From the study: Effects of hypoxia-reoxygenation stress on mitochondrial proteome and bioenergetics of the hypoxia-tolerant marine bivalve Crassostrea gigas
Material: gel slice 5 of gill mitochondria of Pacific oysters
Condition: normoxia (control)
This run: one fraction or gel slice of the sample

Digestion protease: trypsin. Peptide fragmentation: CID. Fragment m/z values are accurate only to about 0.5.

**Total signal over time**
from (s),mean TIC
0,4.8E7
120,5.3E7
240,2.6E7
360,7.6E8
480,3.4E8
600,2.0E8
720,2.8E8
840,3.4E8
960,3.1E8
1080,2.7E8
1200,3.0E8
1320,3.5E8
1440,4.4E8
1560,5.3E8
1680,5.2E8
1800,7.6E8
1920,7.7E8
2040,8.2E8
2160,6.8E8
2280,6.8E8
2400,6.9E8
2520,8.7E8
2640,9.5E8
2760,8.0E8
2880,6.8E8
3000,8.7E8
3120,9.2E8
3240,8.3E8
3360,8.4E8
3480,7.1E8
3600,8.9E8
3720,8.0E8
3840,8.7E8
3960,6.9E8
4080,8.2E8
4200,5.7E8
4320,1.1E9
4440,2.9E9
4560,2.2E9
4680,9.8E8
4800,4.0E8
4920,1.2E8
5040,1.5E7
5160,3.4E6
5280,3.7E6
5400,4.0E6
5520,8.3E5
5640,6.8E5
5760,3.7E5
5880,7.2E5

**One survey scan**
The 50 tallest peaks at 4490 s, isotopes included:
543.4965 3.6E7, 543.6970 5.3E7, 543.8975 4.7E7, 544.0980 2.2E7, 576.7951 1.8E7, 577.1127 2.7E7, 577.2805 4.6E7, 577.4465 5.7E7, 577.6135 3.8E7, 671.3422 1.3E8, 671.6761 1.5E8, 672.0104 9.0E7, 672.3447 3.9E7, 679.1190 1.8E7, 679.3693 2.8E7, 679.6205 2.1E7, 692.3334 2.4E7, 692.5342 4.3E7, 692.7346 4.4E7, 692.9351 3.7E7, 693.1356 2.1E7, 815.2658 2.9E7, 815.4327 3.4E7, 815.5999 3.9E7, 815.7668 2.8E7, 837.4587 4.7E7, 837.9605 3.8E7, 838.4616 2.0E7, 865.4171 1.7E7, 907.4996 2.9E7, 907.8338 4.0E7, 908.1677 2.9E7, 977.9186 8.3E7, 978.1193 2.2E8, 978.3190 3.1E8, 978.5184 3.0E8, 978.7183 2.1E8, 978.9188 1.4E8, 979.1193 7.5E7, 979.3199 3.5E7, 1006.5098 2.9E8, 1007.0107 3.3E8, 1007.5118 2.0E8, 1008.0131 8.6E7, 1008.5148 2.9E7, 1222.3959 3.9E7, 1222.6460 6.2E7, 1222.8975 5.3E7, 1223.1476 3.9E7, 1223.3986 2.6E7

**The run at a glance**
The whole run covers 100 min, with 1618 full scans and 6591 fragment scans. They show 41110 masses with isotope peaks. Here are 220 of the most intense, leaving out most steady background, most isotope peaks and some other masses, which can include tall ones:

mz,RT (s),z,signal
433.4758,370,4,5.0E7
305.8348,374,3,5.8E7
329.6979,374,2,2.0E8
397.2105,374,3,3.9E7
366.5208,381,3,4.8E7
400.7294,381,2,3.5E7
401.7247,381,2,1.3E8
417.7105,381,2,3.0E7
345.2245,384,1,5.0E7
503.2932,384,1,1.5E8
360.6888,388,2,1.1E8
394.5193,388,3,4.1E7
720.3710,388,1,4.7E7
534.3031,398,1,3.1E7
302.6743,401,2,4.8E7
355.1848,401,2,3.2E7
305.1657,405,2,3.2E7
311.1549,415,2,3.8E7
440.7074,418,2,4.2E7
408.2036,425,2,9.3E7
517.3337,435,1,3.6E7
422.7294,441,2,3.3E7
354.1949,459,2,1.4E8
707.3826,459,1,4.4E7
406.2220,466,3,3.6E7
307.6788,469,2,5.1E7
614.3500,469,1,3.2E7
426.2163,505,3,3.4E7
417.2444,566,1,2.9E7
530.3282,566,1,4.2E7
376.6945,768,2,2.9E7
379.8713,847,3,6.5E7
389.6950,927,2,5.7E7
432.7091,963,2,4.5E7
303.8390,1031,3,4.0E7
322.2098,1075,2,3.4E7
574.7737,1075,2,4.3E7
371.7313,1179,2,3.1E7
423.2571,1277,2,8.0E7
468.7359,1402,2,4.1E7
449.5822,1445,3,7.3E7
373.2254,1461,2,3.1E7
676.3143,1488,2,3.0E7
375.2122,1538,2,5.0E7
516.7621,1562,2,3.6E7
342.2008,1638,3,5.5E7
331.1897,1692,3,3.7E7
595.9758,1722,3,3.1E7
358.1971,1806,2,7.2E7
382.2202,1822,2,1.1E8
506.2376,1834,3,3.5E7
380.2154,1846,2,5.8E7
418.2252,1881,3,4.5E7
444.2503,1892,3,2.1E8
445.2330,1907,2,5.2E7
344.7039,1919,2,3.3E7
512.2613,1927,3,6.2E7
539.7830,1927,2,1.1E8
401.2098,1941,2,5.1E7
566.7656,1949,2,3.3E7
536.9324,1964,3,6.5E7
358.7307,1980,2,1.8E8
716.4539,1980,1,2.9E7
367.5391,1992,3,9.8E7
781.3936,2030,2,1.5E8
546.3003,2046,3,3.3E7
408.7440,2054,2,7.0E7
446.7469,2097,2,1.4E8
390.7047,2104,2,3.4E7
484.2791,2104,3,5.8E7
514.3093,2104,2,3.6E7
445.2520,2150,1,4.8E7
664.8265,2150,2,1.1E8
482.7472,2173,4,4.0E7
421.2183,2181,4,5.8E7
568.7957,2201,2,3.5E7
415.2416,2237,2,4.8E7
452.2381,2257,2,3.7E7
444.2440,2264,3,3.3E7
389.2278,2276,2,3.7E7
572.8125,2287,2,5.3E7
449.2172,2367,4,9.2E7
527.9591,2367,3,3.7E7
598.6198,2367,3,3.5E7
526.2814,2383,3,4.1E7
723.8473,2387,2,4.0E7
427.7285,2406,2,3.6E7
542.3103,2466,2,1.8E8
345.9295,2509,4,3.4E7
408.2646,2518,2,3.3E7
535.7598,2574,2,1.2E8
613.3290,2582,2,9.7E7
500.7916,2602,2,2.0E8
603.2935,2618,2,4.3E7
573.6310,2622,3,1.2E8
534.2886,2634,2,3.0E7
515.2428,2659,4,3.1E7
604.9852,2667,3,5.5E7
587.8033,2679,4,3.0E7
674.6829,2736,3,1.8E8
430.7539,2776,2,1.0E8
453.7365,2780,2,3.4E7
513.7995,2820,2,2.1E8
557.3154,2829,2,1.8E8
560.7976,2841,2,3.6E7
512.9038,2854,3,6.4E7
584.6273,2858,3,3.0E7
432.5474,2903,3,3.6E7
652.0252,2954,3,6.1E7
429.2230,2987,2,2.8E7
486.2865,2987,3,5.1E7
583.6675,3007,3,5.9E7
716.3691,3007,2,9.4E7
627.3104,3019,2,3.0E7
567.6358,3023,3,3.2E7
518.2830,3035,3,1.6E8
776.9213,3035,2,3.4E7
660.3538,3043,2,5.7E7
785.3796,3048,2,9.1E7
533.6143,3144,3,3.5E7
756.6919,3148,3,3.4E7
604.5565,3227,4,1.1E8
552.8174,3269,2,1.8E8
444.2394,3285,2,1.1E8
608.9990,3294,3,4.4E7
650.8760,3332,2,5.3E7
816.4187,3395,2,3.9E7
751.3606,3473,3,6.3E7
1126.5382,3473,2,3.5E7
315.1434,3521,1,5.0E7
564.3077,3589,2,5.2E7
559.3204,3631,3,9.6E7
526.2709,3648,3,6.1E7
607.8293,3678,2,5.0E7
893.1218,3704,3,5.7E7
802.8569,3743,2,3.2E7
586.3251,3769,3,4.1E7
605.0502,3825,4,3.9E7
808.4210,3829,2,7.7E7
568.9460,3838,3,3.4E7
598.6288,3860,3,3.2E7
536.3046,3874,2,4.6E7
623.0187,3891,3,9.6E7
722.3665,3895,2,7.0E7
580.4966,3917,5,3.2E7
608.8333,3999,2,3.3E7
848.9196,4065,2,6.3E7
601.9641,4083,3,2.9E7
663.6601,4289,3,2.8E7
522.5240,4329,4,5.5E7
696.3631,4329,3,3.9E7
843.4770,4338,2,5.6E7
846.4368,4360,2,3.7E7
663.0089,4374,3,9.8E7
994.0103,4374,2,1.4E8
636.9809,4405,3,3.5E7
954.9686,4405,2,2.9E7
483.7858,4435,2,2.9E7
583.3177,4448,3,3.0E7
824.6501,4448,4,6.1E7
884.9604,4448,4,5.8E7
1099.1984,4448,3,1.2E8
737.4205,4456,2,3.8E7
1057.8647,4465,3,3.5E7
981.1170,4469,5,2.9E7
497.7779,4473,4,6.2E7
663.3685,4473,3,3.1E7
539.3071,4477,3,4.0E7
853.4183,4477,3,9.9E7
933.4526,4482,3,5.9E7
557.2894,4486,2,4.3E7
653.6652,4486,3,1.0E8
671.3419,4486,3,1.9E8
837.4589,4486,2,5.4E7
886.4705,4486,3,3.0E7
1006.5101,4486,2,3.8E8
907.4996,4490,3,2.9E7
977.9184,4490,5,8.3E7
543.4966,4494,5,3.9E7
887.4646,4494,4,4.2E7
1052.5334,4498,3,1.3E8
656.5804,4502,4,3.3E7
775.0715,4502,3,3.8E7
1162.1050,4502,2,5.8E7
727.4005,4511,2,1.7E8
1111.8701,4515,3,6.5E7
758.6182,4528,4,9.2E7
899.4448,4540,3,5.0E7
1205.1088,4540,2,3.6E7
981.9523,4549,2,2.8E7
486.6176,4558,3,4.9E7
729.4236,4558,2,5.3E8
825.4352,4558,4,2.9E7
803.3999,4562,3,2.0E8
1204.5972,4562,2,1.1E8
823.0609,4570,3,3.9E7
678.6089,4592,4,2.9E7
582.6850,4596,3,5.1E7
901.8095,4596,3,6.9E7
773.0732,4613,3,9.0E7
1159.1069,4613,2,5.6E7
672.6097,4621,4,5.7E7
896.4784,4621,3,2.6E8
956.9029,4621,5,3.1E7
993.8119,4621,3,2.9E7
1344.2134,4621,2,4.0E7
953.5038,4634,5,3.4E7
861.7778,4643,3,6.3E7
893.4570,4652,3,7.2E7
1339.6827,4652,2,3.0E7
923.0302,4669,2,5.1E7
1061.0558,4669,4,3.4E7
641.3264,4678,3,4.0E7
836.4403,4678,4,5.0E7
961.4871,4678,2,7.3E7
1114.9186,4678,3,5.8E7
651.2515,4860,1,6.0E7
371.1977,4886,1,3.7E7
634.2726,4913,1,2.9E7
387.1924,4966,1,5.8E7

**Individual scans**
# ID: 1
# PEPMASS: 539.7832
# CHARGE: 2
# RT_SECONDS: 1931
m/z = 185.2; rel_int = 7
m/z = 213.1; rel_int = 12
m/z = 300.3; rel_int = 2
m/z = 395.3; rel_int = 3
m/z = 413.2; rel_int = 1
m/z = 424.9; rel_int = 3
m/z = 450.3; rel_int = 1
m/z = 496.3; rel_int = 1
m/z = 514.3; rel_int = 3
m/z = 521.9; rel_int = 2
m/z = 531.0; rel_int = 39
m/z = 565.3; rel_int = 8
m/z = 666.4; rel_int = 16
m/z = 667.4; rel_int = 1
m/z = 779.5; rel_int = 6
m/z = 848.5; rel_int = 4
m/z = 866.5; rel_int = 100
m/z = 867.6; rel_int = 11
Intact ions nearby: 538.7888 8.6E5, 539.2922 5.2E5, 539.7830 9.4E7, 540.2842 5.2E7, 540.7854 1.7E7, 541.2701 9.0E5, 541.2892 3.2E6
Leading candidate: VISLTDDTSK (99%)
Peak identities:
mz,ion
450.3,y4
565.3,y5
666.4,y6
779.5,y7
866.5,y8
213.1,b2
300.3,b3
514.3,b5
848.5,y8-H2O
424.9,y8-H2O++
395.3,b4-H2O
496.3,b5-H2O
185.2,a2
531.0,precursor-H2O++
667.4,y6 iso1
867.6,y8 iso1

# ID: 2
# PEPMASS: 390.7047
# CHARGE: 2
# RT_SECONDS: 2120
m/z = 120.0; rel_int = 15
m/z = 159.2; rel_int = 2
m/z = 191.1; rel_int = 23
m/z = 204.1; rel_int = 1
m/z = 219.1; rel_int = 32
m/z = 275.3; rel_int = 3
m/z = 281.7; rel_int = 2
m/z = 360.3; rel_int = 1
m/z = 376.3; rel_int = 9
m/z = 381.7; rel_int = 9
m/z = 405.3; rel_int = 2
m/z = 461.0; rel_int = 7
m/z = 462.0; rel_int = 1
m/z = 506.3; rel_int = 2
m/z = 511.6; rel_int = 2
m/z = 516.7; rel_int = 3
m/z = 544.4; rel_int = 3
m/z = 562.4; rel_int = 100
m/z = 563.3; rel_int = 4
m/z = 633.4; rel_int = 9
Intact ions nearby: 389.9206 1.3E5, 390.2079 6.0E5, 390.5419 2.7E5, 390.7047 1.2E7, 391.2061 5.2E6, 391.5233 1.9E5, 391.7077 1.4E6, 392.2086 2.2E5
Leading candidate: FAWTAGK (99%)
Peak identities:
mz,ion
204.1,y2
275.3,y3
376.3,y4
562.4,y5
633.4,y6
219.1,b2
405.3,b3
506.3,b4
544.4,y5-H2O
191.1,a2
381.7,precursor-H2O++
159.2,imm(W)
563.3,y5 iso1

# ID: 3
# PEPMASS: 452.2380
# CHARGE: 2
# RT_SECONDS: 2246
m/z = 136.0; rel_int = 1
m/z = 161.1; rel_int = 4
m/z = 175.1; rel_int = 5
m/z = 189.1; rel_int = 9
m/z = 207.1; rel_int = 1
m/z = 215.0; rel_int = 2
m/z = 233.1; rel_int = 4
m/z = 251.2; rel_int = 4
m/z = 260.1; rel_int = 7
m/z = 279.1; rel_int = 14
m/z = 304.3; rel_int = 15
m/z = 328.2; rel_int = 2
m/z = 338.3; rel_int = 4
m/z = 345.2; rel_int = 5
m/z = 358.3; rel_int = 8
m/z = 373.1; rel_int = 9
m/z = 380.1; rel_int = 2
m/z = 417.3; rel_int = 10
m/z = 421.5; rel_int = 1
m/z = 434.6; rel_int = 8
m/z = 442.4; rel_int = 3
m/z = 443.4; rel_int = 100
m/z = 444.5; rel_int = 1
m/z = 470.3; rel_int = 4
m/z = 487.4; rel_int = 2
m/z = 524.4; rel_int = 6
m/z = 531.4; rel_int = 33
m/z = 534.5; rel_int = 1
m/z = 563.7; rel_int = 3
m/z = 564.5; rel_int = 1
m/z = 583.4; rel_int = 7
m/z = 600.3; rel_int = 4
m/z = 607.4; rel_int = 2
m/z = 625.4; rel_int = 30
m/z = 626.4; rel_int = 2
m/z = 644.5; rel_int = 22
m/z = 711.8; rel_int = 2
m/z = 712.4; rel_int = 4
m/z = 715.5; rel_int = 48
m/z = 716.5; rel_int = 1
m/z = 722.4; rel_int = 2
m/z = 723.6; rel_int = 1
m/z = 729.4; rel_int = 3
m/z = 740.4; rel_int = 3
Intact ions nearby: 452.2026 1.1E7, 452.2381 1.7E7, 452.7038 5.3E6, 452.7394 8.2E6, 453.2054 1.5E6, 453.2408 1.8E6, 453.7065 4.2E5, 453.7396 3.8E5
Leading candidate: GMALNLER (99%)
Peak identities:
mz,ion
175.1,y1
304.3,y2
417.3,y3
531.4,y4
644.5,y5
715.5,y6
358.3,y6++
189.1,b2
260.1,b3
373.1,b4
487.4,b5
600.3,b6
729.4,b7
470.3,b5-NH3
583.4,b6-NH3
712.4,b7-NH3
161.1,a2
443.4,precursor-H2O++
716.5,y6 iso1

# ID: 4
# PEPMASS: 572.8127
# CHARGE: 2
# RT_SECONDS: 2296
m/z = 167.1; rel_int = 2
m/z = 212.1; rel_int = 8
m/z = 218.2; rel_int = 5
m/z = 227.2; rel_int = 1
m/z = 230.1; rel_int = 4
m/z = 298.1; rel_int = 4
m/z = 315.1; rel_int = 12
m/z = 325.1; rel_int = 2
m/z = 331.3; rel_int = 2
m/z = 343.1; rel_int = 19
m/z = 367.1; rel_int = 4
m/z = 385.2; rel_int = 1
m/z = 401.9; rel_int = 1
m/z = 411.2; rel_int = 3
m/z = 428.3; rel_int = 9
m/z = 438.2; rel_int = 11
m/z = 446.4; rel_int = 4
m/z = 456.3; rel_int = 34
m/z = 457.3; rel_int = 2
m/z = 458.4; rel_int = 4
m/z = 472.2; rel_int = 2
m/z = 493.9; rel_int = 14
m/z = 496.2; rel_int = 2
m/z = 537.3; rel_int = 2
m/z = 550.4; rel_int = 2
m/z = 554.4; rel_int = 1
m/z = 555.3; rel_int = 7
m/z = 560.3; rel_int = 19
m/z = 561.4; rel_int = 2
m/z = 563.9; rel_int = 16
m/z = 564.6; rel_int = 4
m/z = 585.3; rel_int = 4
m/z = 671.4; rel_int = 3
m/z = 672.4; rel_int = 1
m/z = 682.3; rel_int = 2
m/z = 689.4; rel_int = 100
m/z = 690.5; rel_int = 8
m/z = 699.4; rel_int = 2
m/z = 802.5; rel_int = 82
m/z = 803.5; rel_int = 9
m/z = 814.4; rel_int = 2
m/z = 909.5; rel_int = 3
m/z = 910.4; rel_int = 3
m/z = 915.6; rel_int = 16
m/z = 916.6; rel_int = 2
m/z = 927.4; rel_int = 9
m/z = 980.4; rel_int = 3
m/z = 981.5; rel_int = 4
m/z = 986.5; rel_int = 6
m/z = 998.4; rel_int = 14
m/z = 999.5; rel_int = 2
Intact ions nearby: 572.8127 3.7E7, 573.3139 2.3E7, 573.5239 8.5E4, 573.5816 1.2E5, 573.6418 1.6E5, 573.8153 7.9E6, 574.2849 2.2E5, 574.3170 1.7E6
Leading candidate: ASALIENDLAK (99%)
Peak identities:
mz,ion
218.2,y2
331.3,y3
446.4,y4
560.3,y5
689.4,y6
802.5,y7
915.6,y8
458.4,y8++
986.5,y9
493.9,y9++
230.1,b3
343.1,b4
456.3,b5
585.3,b6
699.4,b7
814.4,b8
927.4,b9
998.4,b10
212.1,b3-H2O
438.2,b5-H2O
909.5,b9-H2O
910.4,b9-NH3
981.5,b10-NH3
315.1,a4
428.3,a5 or y4-H2O
563.9,precursor-H2O++
457.3,b5 iso1
561.4,y5 iso1
690.5,y6 iso1
803.5,y7 iso1
916.6,y8 iso1
999.5,b10 iso1

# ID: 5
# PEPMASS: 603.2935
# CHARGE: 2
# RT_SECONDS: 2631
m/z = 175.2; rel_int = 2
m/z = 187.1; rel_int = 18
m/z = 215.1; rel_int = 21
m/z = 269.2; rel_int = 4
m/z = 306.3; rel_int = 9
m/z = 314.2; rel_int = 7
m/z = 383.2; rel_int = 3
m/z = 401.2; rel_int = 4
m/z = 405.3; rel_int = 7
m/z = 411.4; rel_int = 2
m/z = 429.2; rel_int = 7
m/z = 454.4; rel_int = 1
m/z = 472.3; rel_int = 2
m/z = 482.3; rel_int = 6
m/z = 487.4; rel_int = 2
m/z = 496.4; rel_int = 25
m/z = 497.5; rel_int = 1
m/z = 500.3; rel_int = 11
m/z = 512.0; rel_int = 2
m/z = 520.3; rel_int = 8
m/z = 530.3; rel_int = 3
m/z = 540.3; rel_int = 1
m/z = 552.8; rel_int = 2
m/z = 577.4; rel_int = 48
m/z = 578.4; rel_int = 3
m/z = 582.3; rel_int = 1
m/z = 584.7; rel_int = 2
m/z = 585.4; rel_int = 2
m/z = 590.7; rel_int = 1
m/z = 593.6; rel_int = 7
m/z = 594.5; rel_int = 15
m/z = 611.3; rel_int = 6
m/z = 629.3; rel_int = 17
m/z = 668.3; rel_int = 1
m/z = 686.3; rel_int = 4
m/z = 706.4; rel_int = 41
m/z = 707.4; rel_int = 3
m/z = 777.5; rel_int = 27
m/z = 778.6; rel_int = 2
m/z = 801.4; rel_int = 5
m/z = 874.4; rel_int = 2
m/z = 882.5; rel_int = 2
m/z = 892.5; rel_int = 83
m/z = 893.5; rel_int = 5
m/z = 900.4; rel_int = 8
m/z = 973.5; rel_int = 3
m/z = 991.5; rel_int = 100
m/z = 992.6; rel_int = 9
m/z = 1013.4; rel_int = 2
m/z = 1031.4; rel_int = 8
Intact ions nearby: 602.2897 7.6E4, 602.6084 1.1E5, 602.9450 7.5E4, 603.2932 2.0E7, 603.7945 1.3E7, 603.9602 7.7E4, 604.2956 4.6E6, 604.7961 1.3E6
Leading candidate: TLVDAEGDVMR (99%)
Peak identities:
mz,ion
175.2,y1
306.3,y2
405.3,y3
520.3,y4
577.4,y5
706.4,y6
777.5,y7
892.5,y8
991.5,y9
496.4,y9++
215.1,b2
314.2,b3
429.2,b4
500.3,b5
629.3,b6
686.3,b7
801.4,b8
900.4,b9
1031.4,b10
874.4,y8-H2O
973.5,y9-H2O
482.3,b5-H2O
611.3,b6-H2O
668.3,b7-H2O
882.5,b9-H2O
1013.4,b10-H2O
187.1,a2
401.2,a4
594.5,precursor-H2O++
578.4,y5 iso1
707.4,y6 iso1
778.6,y7 iso1
893.5,y8 iso1
992.6,y9 iso1

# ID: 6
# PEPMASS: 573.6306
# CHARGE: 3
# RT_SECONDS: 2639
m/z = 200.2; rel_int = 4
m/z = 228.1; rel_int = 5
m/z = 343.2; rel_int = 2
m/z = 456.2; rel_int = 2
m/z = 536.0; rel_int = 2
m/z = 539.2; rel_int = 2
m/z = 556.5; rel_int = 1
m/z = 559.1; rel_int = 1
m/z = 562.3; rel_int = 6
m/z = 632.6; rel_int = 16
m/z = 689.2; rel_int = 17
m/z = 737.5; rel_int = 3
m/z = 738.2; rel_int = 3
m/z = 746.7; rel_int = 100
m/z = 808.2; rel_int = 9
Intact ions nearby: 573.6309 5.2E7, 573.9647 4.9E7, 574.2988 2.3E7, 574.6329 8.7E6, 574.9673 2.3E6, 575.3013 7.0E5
Leading candidate: NLDIERPTYTNLNR (60%)
Peak identities:
mz,ion
632.6,y10++
689.2,y11++
746.7,y12++
228.1,b2
343.2,b3
456.2,b4
737.5,y12-H2O++
200.2,a2

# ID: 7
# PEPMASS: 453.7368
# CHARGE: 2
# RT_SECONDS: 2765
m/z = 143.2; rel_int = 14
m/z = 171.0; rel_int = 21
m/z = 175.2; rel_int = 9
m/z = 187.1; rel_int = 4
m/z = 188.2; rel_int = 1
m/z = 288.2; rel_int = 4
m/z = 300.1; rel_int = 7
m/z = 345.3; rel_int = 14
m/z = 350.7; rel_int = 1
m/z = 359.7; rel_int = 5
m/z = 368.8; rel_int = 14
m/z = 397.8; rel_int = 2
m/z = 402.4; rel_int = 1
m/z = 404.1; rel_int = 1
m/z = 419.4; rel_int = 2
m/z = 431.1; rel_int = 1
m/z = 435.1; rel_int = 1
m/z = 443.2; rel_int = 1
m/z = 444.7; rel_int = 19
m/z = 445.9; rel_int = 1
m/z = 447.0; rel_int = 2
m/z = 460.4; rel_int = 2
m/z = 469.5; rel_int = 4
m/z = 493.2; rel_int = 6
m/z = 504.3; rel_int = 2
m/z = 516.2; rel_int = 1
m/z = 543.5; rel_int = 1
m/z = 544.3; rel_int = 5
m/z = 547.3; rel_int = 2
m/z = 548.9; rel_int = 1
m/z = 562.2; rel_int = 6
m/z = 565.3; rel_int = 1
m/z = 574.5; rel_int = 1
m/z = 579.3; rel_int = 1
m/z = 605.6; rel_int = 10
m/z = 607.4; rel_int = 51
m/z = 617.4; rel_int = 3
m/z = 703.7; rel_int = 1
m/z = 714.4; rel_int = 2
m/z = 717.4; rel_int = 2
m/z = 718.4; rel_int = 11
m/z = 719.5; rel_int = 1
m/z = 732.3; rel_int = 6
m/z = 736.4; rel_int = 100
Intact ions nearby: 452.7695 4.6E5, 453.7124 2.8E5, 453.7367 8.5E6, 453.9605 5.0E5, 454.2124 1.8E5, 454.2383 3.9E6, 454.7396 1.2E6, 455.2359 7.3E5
Leading candidate: GIEFDGIR (99%)
Peak identities:
mz,ion
175.2,y1
288.2,y2
345.3,y3
607.4,y5
736.4,y6
368.8,y6++
171.0,b2
300.1,b3
562.2,b5
732.3,b7
718.4,y6-H2O
359.7,y6-H2O++
544.3,b5-H2O
143.2,a2
419.4,a4
444.7,precursor-H2O++
719.5,y6-H2O iso1

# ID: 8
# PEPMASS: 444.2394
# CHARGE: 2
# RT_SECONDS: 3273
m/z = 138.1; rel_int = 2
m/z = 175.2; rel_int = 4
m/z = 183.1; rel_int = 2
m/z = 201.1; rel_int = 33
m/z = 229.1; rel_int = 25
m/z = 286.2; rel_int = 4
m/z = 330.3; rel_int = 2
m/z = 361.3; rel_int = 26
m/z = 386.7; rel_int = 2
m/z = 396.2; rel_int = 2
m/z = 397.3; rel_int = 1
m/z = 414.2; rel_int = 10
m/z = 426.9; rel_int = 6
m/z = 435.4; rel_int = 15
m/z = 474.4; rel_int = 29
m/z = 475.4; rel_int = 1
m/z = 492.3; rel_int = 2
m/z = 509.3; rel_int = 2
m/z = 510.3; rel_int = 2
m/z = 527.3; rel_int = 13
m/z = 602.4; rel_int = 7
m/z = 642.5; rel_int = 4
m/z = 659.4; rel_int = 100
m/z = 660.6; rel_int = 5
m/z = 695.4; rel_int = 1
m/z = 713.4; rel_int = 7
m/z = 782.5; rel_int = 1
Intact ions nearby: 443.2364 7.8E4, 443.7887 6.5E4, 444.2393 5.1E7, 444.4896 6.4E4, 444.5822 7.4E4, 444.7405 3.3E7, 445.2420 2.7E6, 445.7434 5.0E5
Leading candidate: DLGQIWR (99%)
Peak identities:
mz,ion
175.2,y1
361.3,y2
474.4,y3
602.4,y4
659.4,y5
229.1,b2
286.2,b3
414.2,b4
527.3,b5
713.4,b6
642.5,y5-NH3
396.2,b4-H2O
509.3,b5-H2O
695.4,b6-H2O
201.1,a2
435.4,precursor-H2O++
475.4,y3 iso1
660.6,y5 iso1

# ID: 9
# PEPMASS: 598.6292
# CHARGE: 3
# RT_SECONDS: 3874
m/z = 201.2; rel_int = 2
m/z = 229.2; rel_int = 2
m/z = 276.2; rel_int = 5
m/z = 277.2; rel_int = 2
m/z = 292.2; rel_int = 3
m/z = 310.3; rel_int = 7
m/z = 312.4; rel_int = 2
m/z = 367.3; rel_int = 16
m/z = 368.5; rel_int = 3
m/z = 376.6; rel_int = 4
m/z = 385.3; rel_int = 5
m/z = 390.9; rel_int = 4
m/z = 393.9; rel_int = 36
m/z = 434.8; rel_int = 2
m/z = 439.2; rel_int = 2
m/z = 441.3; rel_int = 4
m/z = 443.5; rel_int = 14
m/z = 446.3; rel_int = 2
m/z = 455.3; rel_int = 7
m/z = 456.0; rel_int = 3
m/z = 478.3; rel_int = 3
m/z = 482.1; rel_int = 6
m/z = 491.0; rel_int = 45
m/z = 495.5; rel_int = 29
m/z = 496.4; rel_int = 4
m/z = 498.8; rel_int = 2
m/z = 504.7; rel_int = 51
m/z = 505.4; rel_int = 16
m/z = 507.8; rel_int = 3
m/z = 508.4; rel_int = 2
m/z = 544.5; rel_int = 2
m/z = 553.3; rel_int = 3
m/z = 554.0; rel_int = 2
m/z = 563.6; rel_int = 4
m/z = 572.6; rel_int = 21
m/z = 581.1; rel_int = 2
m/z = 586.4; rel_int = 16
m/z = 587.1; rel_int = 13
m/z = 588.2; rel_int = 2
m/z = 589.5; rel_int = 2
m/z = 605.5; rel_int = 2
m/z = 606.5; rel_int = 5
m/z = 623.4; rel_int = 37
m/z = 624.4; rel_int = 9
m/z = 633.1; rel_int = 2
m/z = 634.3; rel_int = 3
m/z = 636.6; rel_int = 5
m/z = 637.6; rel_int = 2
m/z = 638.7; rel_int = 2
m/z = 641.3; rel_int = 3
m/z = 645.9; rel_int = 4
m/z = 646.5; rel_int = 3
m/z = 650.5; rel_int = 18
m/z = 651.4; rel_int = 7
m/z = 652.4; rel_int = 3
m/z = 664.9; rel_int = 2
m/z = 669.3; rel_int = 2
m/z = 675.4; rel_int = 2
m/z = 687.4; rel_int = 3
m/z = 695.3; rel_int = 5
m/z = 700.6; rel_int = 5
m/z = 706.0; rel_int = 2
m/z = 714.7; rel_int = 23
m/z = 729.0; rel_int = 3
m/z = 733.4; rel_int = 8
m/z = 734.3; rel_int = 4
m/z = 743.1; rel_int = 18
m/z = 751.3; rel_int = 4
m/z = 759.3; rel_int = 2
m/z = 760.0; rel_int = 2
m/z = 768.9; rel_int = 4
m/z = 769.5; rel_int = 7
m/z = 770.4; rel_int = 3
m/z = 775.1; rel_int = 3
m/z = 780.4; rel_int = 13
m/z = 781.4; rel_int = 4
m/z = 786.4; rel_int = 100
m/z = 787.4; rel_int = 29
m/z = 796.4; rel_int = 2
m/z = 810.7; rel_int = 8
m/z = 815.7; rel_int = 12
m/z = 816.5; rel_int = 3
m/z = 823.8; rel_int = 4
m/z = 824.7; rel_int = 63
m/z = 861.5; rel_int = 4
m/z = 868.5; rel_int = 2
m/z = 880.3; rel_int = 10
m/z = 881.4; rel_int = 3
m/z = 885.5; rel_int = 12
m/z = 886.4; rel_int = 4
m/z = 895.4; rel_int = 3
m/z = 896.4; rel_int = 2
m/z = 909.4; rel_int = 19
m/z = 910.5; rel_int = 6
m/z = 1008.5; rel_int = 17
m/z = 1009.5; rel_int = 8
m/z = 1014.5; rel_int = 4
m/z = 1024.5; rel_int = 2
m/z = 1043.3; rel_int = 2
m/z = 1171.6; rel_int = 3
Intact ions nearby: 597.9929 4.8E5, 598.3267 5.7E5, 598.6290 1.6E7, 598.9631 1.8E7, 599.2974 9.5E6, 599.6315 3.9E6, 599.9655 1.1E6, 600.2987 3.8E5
Leading candidate: FKDIFEEVYQQGYK (99%)
Peak identities:
mz,ion
310.3,y2
367.3,y3
495.5,y4
623.4,y5
786.4,y6
393.9,y6++
885.5,y7
443.5,y7++
1014.5,y8
507.8,y8++
572.6,y9++
645.9,y10++
760.0,y12++
276.2,b2
780.4,b6
909.4,b7
455.3,b7++
1008.5,b8
504.7,b8++
1171.6,b9
586.4,b9++
650.5,b10++
714.7,b11++
743.1,b12++
824.7,b13++
368.5,y3 iso1
496.4,y4 iso1
624.4,y5 iso1
781.4,b6 iso1
787.4,y6 iso1
886.4,y7 iso1
910.5,b7 iso1
1009.5,b8 iso1

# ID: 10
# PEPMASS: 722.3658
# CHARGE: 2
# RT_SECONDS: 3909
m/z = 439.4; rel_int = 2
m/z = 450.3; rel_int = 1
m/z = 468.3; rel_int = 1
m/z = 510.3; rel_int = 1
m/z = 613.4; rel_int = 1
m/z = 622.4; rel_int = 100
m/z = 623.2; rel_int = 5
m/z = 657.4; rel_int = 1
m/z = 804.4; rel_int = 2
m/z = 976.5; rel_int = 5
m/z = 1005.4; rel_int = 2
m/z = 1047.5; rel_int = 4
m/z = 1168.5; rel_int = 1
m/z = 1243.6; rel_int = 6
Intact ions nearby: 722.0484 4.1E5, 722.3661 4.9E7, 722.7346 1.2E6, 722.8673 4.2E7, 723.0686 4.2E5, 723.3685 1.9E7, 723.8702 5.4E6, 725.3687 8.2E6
Leading candidate: TVPVAGDFFAYTR (99%)
Peak identities:
mz,ion
510.3,y4
657.4,y5
976.5,y8
1047.5,y9
1243.6,y11
468.3,b5
1168.5,b11
450.3,b5-H2O
622.4,y11++ or b7-H2O

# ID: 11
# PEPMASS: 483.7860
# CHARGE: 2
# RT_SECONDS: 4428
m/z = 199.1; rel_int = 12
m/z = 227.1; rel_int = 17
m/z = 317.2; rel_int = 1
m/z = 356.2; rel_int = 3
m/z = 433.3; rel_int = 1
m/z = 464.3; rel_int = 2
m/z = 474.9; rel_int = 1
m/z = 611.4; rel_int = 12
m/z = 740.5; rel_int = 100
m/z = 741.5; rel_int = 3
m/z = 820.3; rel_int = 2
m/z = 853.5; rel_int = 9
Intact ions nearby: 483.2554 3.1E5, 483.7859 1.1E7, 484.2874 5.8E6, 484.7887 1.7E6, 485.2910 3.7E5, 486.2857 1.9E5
Leading candidate: ILEFFGLK (99%)
Peak identities:
mz,ion
317.2,y3
464.3,y4
611.4,y5
740.5,y6
853.5,y7
227.1,b2
356.2,b3
820.3,b7
199.1,a2
741.5,y6 iso1

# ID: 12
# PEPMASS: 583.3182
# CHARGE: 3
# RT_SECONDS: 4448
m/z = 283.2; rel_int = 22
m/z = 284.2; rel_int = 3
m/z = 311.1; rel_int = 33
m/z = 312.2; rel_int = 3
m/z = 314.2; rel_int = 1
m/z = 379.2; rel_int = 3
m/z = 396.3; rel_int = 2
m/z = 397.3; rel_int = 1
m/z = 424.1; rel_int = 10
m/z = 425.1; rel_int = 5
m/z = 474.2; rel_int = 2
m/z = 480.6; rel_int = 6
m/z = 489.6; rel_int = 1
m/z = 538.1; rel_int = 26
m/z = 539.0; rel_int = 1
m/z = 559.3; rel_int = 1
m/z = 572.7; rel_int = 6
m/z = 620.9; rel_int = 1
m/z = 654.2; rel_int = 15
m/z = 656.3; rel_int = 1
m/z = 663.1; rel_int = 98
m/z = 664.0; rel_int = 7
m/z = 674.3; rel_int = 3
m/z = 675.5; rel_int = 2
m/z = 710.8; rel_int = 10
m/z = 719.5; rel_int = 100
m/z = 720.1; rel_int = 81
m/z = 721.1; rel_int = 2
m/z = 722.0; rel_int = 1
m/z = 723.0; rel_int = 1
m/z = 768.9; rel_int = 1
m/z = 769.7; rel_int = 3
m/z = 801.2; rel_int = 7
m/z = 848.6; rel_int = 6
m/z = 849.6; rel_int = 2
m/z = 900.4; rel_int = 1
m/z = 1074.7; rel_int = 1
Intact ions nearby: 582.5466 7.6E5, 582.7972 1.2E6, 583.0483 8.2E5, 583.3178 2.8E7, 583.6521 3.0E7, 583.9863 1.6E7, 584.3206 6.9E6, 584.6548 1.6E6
Leading candidate: FYIYSPEPLHALLGK (90%)
Peak identities:
mz,ion
848.6,y8
538.1,y10++
663.1,y12++
719.5,y13++
311.1,b2
424.1,b3
674.3,b5
900.4,b7
283.2,a2
396.3,a3
654.2,y12-H2O++ or y12-NH3++
710.8,y13-H2O++ or y13-NH3++
849.6,y8 iso1

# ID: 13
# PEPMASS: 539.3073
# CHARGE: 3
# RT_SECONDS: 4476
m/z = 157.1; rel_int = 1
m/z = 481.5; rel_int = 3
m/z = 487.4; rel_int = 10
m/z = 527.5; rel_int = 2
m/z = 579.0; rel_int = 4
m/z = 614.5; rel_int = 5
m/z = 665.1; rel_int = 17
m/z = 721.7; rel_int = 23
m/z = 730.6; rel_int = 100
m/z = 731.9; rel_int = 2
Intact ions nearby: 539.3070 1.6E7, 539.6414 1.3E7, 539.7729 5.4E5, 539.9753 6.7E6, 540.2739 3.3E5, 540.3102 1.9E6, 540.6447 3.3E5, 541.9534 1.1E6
Leading candidate: GVMTAVEVVVENLKK (90%)
Peak identities:
mz,ion
579.0,y10++
614.5,y11++
665.1,y12++
487.4,y13+++
157.1,b2
721.7,y13-H2O++
481.5,y13-H2O+++
730.6,y6 or y13++

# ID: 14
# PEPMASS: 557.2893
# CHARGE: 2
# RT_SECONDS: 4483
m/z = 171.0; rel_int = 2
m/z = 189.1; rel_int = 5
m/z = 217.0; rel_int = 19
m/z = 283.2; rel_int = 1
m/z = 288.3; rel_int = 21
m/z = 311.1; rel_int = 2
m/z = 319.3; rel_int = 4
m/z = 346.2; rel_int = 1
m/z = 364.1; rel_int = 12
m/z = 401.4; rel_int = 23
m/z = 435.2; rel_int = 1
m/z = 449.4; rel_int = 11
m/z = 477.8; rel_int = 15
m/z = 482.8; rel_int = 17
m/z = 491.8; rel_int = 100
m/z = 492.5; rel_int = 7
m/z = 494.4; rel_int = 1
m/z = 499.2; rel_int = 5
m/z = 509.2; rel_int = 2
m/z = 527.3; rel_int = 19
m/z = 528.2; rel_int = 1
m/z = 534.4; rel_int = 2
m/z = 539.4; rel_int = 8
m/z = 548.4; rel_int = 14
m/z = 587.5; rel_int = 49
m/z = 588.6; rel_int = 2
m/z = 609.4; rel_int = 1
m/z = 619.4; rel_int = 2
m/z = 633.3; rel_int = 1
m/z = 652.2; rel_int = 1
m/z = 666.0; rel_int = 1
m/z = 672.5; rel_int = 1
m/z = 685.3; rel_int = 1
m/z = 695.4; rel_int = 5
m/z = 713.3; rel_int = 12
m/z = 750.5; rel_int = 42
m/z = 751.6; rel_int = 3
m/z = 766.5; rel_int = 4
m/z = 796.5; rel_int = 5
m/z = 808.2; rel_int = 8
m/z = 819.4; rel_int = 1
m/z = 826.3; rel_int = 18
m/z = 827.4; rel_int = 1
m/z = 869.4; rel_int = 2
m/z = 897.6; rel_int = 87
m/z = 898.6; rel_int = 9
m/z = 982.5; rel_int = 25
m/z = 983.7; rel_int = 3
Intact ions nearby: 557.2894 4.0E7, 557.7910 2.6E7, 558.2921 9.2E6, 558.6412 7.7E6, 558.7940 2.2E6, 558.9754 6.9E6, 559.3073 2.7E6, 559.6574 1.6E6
Leading candidate: SEFYWLRL (99%)
Peak identities:
mz,ion
288.3,y2
401.4,y3
587.5,y4
750.5,y5
897.6,y6
449.4,y6++
217.0,b2
364.1,b3
527.3,b4
713.3,b5
826.3,b6
982.5,b7
491.8,b7++
509.2,b4-H2O
695.4,b5-H2O
808.2,b6-H2O
189.1,a2
499.2,a4
548.4,precursor-H2O++
528.2,b4 iso1
588.6,y4 iso1
751.6,y5 iso1
827.4,b6 iso1
898.6,y6 iso1
983.7,b7 iso1

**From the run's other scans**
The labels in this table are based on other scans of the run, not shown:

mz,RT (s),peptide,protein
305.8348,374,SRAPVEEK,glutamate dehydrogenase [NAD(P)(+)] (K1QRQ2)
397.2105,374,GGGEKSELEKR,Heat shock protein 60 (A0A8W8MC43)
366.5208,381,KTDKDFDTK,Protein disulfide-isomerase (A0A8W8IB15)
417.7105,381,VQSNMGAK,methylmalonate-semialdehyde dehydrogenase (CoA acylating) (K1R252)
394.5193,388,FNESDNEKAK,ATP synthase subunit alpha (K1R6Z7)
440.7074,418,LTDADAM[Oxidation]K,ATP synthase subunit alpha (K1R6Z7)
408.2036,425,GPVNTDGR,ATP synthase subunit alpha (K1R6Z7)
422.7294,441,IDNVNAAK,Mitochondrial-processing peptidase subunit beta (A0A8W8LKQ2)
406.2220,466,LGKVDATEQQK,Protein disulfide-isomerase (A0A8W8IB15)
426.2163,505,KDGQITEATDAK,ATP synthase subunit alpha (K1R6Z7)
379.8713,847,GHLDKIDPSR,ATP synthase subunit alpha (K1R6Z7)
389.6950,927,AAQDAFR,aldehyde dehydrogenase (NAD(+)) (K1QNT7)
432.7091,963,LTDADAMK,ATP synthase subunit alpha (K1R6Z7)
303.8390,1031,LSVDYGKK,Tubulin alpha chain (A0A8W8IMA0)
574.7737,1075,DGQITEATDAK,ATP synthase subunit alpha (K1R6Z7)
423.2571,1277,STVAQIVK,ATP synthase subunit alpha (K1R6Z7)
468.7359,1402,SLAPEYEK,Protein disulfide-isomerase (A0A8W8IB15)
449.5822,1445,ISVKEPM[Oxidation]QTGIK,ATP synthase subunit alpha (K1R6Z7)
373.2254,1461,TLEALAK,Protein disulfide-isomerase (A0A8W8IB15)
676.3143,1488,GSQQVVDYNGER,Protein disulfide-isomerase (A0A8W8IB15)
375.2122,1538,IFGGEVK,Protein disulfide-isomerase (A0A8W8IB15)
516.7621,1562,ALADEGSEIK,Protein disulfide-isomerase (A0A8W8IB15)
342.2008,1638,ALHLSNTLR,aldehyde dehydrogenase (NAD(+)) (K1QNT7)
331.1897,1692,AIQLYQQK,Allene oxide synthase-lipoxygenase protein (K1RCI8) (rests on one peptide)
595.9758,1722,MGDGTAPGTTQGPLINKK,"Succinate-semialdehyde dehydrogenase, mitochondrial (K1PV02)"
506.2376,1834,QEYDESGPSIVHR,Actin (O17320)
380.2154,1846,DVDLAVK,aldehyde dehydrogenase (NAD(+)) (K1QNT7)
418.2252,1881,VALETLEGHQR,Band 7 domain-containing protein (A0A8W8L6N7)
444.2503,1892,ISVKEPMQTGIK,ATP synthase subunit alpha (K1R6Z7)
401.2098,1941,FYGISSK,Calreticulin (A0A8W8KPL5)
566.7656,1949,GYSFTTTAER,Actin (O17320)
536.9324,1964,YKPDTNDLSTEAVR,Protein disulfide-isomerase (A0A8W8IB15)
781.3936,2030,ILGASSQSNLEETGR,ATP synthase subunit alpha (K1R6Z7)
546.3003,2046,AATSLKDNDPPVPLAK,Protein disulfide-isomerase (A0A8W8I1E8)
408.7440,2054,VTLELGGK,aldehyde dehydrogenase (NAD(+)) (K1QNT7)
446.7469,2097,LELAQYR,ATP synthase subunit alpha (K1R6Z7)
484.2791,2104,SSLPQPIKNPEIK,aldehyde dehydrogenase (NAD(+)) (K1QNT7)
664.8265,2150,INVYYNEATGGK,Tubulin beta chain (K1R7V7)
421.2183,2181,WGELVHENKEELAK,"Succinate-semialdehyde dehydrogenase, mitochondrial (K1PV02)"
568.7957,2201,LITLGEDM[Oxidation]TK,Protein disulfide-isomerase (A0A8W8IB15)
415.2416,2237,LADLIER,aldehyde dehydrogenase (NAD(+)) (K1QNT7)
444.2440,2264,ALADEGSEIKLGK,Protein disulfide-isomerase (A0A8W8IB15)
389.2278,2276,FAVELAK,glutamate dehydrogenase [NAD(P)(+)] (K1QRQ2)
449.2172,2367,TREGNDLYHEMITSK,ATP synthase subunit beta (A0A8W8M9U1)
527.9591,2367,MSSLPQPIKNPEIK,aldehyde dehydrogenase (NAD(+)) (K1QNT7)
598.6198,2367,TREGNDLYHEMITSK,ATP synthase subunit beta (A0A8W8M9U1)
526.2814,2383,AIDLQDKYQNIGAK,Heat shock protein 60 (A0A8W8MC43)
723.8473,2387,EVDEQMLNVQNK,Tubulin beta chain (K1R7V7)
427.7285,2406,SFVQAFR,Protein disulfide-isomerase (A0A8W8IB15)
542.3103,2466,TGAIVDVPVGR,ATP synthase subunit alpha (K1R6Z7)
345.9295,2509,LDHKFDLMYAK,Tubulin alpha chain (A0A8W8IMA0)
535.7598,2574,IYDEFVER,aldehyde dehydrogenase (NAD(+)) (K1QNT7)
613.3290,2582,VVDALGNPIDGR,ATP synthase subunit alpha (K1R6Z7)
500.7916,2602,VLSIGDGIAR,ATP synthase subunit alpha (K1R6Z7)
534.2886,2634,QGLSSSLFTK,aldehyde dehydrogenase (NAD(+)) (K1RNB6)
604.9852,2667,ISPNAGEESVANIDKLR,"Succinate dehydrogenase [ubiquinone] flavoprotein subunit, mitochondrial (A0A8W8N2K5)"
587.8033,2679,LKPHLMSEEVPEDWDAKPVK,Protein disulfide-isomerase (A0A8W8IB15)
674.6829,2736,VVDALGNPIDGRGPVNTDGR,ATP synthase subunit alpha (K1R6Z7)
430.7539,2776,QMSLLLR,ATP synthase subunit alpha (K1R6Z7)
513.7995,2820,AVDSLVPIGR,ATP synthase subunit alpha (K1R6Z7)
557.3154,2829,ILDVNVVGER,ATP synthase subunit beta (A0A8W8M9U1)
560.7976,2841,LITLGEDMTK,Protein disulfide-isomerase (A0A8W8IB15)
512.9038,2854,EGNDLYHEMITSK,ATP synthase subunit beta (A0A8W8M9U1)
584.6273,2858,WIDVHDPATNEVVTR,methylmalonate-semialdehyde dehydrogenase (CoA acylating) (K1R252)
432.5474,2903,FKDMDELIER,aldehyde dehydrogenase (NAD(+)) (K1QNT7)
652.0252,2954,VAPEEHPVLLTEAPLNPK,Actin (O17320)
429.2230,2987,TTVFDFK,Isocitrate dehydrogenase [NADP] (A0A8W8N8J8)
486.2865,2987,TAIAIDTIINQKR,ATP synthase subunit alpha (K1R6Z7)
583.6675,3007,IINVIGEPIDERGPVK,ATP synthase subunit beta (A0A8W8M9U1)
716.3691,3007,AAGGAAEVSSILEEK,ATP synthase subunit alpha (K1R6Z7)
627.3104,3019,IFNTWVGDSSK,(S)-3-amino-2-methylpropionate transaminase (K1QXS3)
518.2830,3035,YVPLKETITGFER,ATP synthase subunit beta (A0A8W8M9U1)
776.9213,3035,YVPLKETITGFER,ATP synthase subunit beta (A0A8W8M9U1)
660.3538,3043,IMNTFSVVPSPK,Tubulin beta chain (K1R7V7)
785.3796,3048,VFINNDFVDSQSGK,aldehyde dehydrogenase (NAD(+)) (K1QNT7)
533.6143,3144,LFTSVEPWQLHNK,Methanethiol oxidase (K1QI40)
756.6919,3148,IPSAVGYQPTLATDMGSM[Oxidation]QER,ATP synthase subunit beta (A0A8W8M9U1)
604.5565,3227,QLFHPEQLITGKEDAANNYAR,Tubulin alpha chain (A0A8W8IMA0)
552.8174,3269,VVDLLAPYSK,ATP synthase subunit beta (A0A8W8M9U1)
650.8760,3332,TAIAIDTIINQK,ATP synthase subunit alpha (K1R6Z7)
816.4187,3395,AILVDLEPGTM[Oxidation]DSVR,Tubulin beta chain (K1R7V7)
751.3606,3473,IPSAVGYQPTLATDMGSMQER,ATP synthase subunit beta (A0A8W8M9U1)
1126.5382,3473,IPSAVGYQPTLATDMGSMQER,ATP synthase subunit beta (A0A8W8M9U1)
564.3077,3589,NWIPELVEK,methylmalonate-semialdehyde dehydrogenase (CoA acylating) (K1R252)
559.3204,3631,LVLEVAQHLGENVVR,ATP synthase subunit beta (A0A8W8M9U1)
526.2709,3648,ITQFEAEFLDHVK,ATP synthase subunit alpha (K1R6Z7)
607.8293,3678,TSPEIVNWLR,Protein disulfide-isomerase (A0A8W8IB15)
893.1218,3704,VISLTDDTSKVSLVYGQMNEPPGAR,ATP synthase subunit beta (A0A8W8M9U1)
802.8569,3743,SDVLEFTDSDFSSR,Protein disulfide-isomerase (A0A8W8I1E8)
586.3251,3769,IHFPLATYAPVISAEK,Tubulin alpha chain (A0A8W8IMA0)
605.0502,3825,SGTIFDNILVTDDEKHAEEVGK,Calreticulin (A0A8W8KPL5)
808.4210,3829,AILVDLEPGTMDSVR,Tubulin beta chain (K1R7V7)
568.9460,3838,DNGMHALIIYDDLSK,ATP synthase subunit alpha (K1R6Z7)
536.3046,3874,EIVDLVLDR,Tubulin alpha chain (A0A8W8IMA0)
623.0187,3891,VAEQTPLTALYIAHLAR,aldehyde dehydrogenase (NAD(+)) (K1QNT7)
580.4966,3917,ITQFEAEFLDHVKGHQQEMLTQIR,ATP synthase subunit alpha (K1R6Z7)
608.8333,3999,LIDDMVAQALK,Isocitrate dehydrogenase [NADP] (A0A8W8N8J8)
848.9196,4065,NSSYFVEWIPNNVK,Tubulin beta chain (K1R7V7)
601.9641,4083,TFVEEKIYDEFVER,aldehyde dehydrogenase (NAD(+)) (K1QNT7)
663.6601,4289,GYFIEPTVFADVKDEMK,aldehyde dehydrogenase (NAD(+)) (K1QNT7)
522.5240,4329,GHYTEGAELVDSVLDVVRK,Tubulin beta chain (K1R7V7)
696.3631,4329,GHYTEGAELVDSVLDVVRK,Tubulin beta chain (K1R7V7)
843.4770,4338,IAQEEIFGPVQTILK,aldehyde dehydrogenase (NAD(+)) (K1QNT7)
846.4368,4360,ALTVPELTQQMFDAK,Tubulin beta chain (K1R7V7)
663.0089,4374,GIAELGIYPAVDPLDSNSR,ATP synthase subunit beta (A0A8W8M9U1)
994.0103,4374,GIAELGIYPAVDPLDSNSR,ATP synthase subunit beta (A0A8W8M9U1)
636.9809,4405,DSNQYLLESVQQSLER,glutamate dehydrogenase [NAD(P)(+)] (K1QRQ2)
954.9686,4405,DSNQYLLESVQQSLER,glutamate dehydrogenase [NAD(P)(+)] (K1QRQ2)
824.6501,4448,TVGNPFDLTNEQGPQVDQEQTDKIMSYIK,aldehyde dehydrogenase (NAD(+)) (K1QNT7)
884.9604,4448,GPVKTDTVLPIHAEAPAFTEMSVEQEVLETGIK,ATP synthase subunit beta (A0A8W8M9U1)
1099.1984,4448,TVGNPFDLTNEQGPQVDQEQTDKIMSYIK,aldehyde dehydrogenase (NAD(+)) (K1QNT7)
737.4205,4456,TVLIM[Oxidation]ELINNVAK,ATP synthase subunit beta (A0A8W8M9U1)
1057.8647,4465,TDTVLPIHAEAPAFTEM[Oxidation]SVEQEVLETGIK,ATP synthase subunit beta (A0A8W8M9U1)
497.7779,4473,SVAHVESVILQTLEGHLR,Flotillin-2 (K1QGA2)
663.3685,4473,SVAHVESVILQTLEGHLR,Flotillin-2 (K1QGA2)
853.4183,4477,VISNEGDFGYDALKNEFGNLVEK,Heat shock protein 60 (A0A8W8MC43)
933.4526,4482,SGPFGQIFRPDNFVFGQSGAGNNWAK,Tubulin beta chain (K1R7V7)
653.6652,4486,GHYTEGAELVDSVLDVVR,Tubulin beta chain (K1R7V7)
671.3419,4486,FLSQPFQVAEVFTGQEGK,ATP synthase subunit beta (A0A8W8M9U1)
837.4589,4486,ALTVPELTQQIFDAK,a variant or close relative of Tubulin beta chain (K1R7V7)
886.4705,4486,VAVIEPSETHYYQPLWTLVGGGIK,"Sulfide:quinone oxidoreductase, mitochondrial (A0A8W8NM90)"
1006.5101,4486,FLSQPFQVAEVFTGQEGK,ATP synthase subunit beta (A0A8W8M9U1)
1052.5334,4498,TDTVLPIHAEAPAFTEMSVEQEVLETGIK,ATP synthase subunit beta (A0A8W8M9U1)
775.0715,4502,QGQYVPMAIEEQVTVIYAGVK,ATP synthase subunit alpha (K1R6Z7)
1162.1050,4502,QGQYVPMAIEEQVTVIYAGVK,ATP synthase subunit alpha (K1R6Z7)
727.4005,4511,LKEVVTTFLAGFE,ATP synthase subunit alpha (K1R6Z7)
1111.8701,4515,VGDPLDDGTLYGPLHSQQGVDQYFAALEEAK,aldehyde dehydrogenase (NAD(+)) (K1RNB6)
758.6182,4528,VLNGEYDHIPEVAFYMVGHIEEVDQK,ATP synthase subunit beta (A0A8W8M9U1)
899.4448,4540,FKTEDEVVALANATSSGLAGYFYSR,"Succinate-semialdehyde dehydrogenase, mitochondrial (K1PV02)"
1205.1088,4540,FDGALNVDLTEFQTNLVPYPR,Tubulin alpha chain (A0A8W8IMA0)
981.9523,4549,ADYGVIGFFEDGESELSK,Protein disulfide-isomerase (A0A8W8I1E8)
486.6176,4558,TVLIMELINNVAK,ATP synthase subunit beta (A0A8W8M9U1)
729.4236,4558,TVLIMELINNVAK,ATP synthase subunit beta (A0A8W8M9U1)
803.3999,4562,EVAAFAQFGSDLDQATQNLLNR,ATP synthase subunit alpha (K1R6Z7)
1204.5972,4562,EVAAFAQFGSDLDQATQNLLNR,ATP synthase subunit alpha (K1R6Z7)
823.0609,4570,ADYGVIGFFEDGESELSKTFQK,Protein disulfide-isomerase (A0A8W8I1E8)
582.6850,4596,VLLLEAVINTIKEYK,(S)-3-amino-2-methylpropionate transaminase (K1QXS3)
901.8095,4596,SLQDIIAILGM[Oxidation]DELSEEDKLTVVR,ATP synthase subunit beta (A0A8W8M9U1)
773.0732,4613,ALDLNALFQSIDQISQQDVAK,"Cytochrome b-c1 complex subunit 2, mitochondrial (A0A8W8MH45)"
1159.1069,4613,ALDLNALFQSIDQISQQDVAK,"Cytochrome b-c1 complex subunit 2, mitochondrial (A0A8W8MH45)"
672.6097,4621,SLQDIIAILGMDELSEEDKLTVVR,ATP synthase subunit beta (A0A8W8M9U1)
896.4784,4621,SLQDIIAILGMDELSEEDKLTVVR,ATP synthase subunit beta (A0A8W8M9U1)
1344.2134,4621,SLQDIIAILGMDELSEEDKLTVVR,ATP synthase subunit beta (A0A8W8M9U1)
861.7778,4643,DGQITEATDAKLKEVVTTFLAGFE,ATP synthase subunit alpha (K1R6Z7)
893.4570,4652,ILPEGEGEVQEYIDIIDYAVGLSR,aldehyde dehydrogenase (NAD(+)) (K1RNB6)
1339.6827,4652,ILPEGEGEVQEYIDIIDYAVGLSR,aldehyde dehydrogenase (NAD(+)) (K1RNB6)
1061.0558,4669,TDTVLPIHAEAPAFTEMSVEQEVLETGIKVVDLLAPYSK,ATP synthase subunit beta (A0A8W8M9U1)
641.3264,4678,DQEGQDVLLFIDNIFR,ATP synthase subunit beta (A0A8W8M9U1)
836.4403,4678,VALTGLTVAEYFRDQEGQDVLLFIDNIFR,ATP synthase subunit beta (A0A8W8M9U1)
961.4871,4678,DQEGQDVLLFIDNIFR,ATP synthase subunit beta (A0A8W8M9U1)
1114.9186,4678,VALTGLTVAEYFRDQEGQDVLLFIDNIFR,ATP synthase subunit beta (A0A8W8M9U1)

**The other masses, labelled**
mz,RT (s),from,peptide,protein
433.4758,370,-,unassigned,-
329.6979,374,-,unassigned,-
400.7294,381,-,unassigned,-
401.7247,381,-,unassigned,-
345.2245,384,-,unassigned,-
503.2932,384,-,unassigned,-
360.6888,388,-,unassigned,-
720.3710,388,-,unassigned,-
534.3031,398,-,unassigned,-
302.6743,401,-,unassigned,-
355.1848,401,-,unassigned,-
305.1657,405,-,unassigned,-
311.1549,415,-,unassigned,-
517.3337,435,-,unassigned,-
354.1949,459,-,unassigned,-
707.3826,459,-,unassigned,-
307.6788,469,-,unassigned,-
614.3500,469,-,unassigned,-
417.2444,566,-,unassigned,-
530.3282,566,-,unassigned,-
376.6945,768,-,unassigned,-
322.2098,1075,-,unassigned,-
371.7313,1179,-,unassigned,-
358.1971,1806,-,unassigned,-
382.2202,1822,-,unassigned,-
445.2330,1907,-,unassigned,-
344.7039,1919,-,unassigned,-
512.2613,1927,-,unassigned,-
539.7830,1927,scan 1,VISLTDDTSK,ATP synthase subunit beta (A0A8W8M9U1)
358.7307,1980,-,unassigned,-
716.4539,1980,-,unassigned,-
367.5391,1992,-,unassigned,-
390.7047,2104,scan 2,FAWTAGK,Calreticulin (A0A8W8KPL5)
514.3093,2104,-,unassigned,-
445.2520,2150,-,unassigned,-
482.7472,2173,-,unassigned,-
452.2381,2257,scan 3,GMALNLER,ATP synthase subunit alpha (K1R6Z7)
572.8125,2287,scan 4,ASALIENDLAK,glutamate dehydrogenase [NAD(P)(+)] (K1QRQ2)
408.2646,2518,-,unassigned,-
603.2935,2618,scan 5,TLVDAEGDVMR,methylmalonate-semialdehyde dehydrogenase (CoA acylating) (K1R252)
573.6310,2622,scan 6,NLDIERPTYTNLNR (uncertain),"Tubulin alpha chain (A0A8W8IMA0), if the peptide is right"
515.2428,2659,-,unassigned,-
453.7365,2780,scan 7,GIEFDGIR,Dihydrolipoyl dehydrogenase (A0A8W8LVQ0)
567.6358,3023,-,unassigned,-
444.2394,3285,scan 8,DLGQIWR,"Succinate-semialdehyde dehydrogenase, mitochondrial (K1PV02)"
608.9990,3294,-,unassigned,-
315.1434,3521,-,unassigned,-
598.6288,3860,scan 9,FKDIFEEVYQQGYK,Isocitrate dehydrogenase [NADP] (A0A8W8N8J8)
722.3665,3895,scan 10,TVPVAGDFFAYTR,aldehyde dehydrogenase (NAD(+)) (K1QNT7)
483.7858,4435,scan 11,ILEFFGLK,Protein disulfide-isomerase (A0A8W8IB15)
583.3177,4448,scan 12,FYIYSPEPLHALLGK,4-hydroxybutyrate coenzyme A transferase (K1QUX6)
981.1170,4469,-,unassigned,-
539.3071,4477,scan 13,GVMTAVEVVVENLKK,Heat shock protein 60 (A0A8W8MC43)
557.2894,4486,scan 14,SEFYWLRL,Mitochondrial-processing peptidase subunit beta (A0A8W8LKQ2)
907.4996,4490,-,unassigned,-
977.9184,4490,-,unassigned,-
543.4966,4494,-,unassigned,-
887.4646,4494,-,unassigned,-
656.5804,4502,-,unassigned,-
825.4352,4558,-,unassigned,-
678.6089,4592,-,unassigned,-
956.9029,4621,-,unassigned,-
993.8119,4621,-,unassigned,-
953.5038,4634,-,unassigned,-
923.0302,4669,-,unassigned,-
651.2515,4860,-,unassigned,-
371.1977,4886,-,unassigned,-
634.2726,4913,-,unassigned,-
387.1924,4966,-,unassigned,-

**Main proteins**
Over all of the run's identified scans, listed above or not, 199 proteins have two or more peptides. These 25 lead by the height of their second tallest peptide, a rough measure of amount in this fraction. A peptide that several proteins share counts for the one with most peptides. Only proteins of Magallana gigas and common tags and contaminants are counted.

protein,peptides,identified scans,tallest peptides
"ATP synthase subunit beta (A0A8W8M9U1, Magallana gigas)",35,221,5.3E8 3.8E8 2.6E8
"ATP synthase subunit alpha (CGI_10024501, K1R6Z7, Magallana gigas)",64,255,2.1E8 2.1E8 2.0E8
"aldehyde dehydrogenase (NAD(+)) (CGI_10012671, K1QNT7, Magallana gigas)",37,103,1.2E8 1.2E8 9.8E7
"Tubulin alpha chain (A0A8W8IMA0, Magallana gigas)",26,82,1.4E8 1.2E8 1.1E8
"Tubulin beta chain (CGI_10012330, K1R7V7, Magallana gigas)",35,163,1.1E8 1.0E8 7.7E7
"aldehyde dehydrogenase (NAD(+)) (CGI_10015523, K1RNB6, Magallana gigas)",30,60,7.2E7 6.5E7 3.0E7
"glutamate dehydrogenase [NAD(P)(+)] (CGI_10017227, K1QRQ2, Magallana gigas)",35,87,6.2E7 5.8E7 5.3E7
"Succinate-semialdehyde dehydrogenase, mitochondrial (CGI_10008392, K1PV02, Magallana gigas)",32,76,1.1E8 5.8E7 5.0E7
"Calreticulin (A0A8W8KPL5, Magallana gigas)",27,61,5.2E7 5.1E7 3.9E7
"Protein disulfide-isomerase (A0A8W8IB15, Magallana gigas)",40,104,6.5E7 5.0E7 5.0E7
"methylmalonate-semialdehyde dehydrogenase (CoA acylating) (CGI_10016140, K1R252, Magallana gigas)",24,72,5.2E7 4.3E7 3.0E7
"Mitochondrial-processing peptidase subunit beta (A0A8W8LKQ2, Magallana gigas)",30,58,4.3E7 4.2E7 3.3E7
"Heat shock protein 60 (A0A8W8MC43, Magallana gigas)",36,64,9.9E7 4.1E7 4.0E7
"Actin (O17320, Magallana gigas)",29,70,6.1E7 3.5E7 3.3E7
"Succinate dehydrogenase [ubiquinone] flavoprotein subunit, mitochondrial (A0A8W8N2K5, Magallana gigas)",24,50,5.5E7 3.5E7 2.5E7
"Protein disulfide-isomerase (A0A8W8I1E8, Magallana gigas)",42,71,3.9E7 3.3E7 3.2E7
"Isocitrate dehydrogenase [NADP] (A0A8W8N8J8, Magallana gigas)",29,72,3.3E7 3.2E7 2.8E7
"Malic enzyme (A0A8W8JA78, Magallana gigas)",21,42,3.3E7 3.0E7 2.7E7
"(S)-3-amino-2-methylpropionate transaminase (CGI_10025808, K1QXS3, Magallana gigas)",21,42,5.1E7 3.0E7 2.4E7
"alanine transaminase (CGI_10016485, K1QAF3, Magallana gigas)",16,35,2.8E7 2.8E7 1.7E7
"Cytochrome b-c1 complex subunit 2, mitochondrial (A0A8W8MH45, Magallana gigas)",25,59,9.0E7 2.7E7 2.7E7
"Band 7 domain-containing protein (A0A8W8L6N7, Magallana gigas)",26,45,4.5E7 2.6E7 2.2E7
"Dihydrolipoyl dehydrogenase (A0A8W8LVQ0, Magallana gigas)",20,37,3.4E7 2.6E7 2.2E7
"Multifunctional fusion protein (CGI_10003285, K1RGD1, Magallana gigas)",35,59,2.6E7 2.4E7 2.3E7
"Flotillin-2 (CGI_10024320, K1QGA2, Magallana gigas)",21,31,6.2E7 2.1E7 1.5E7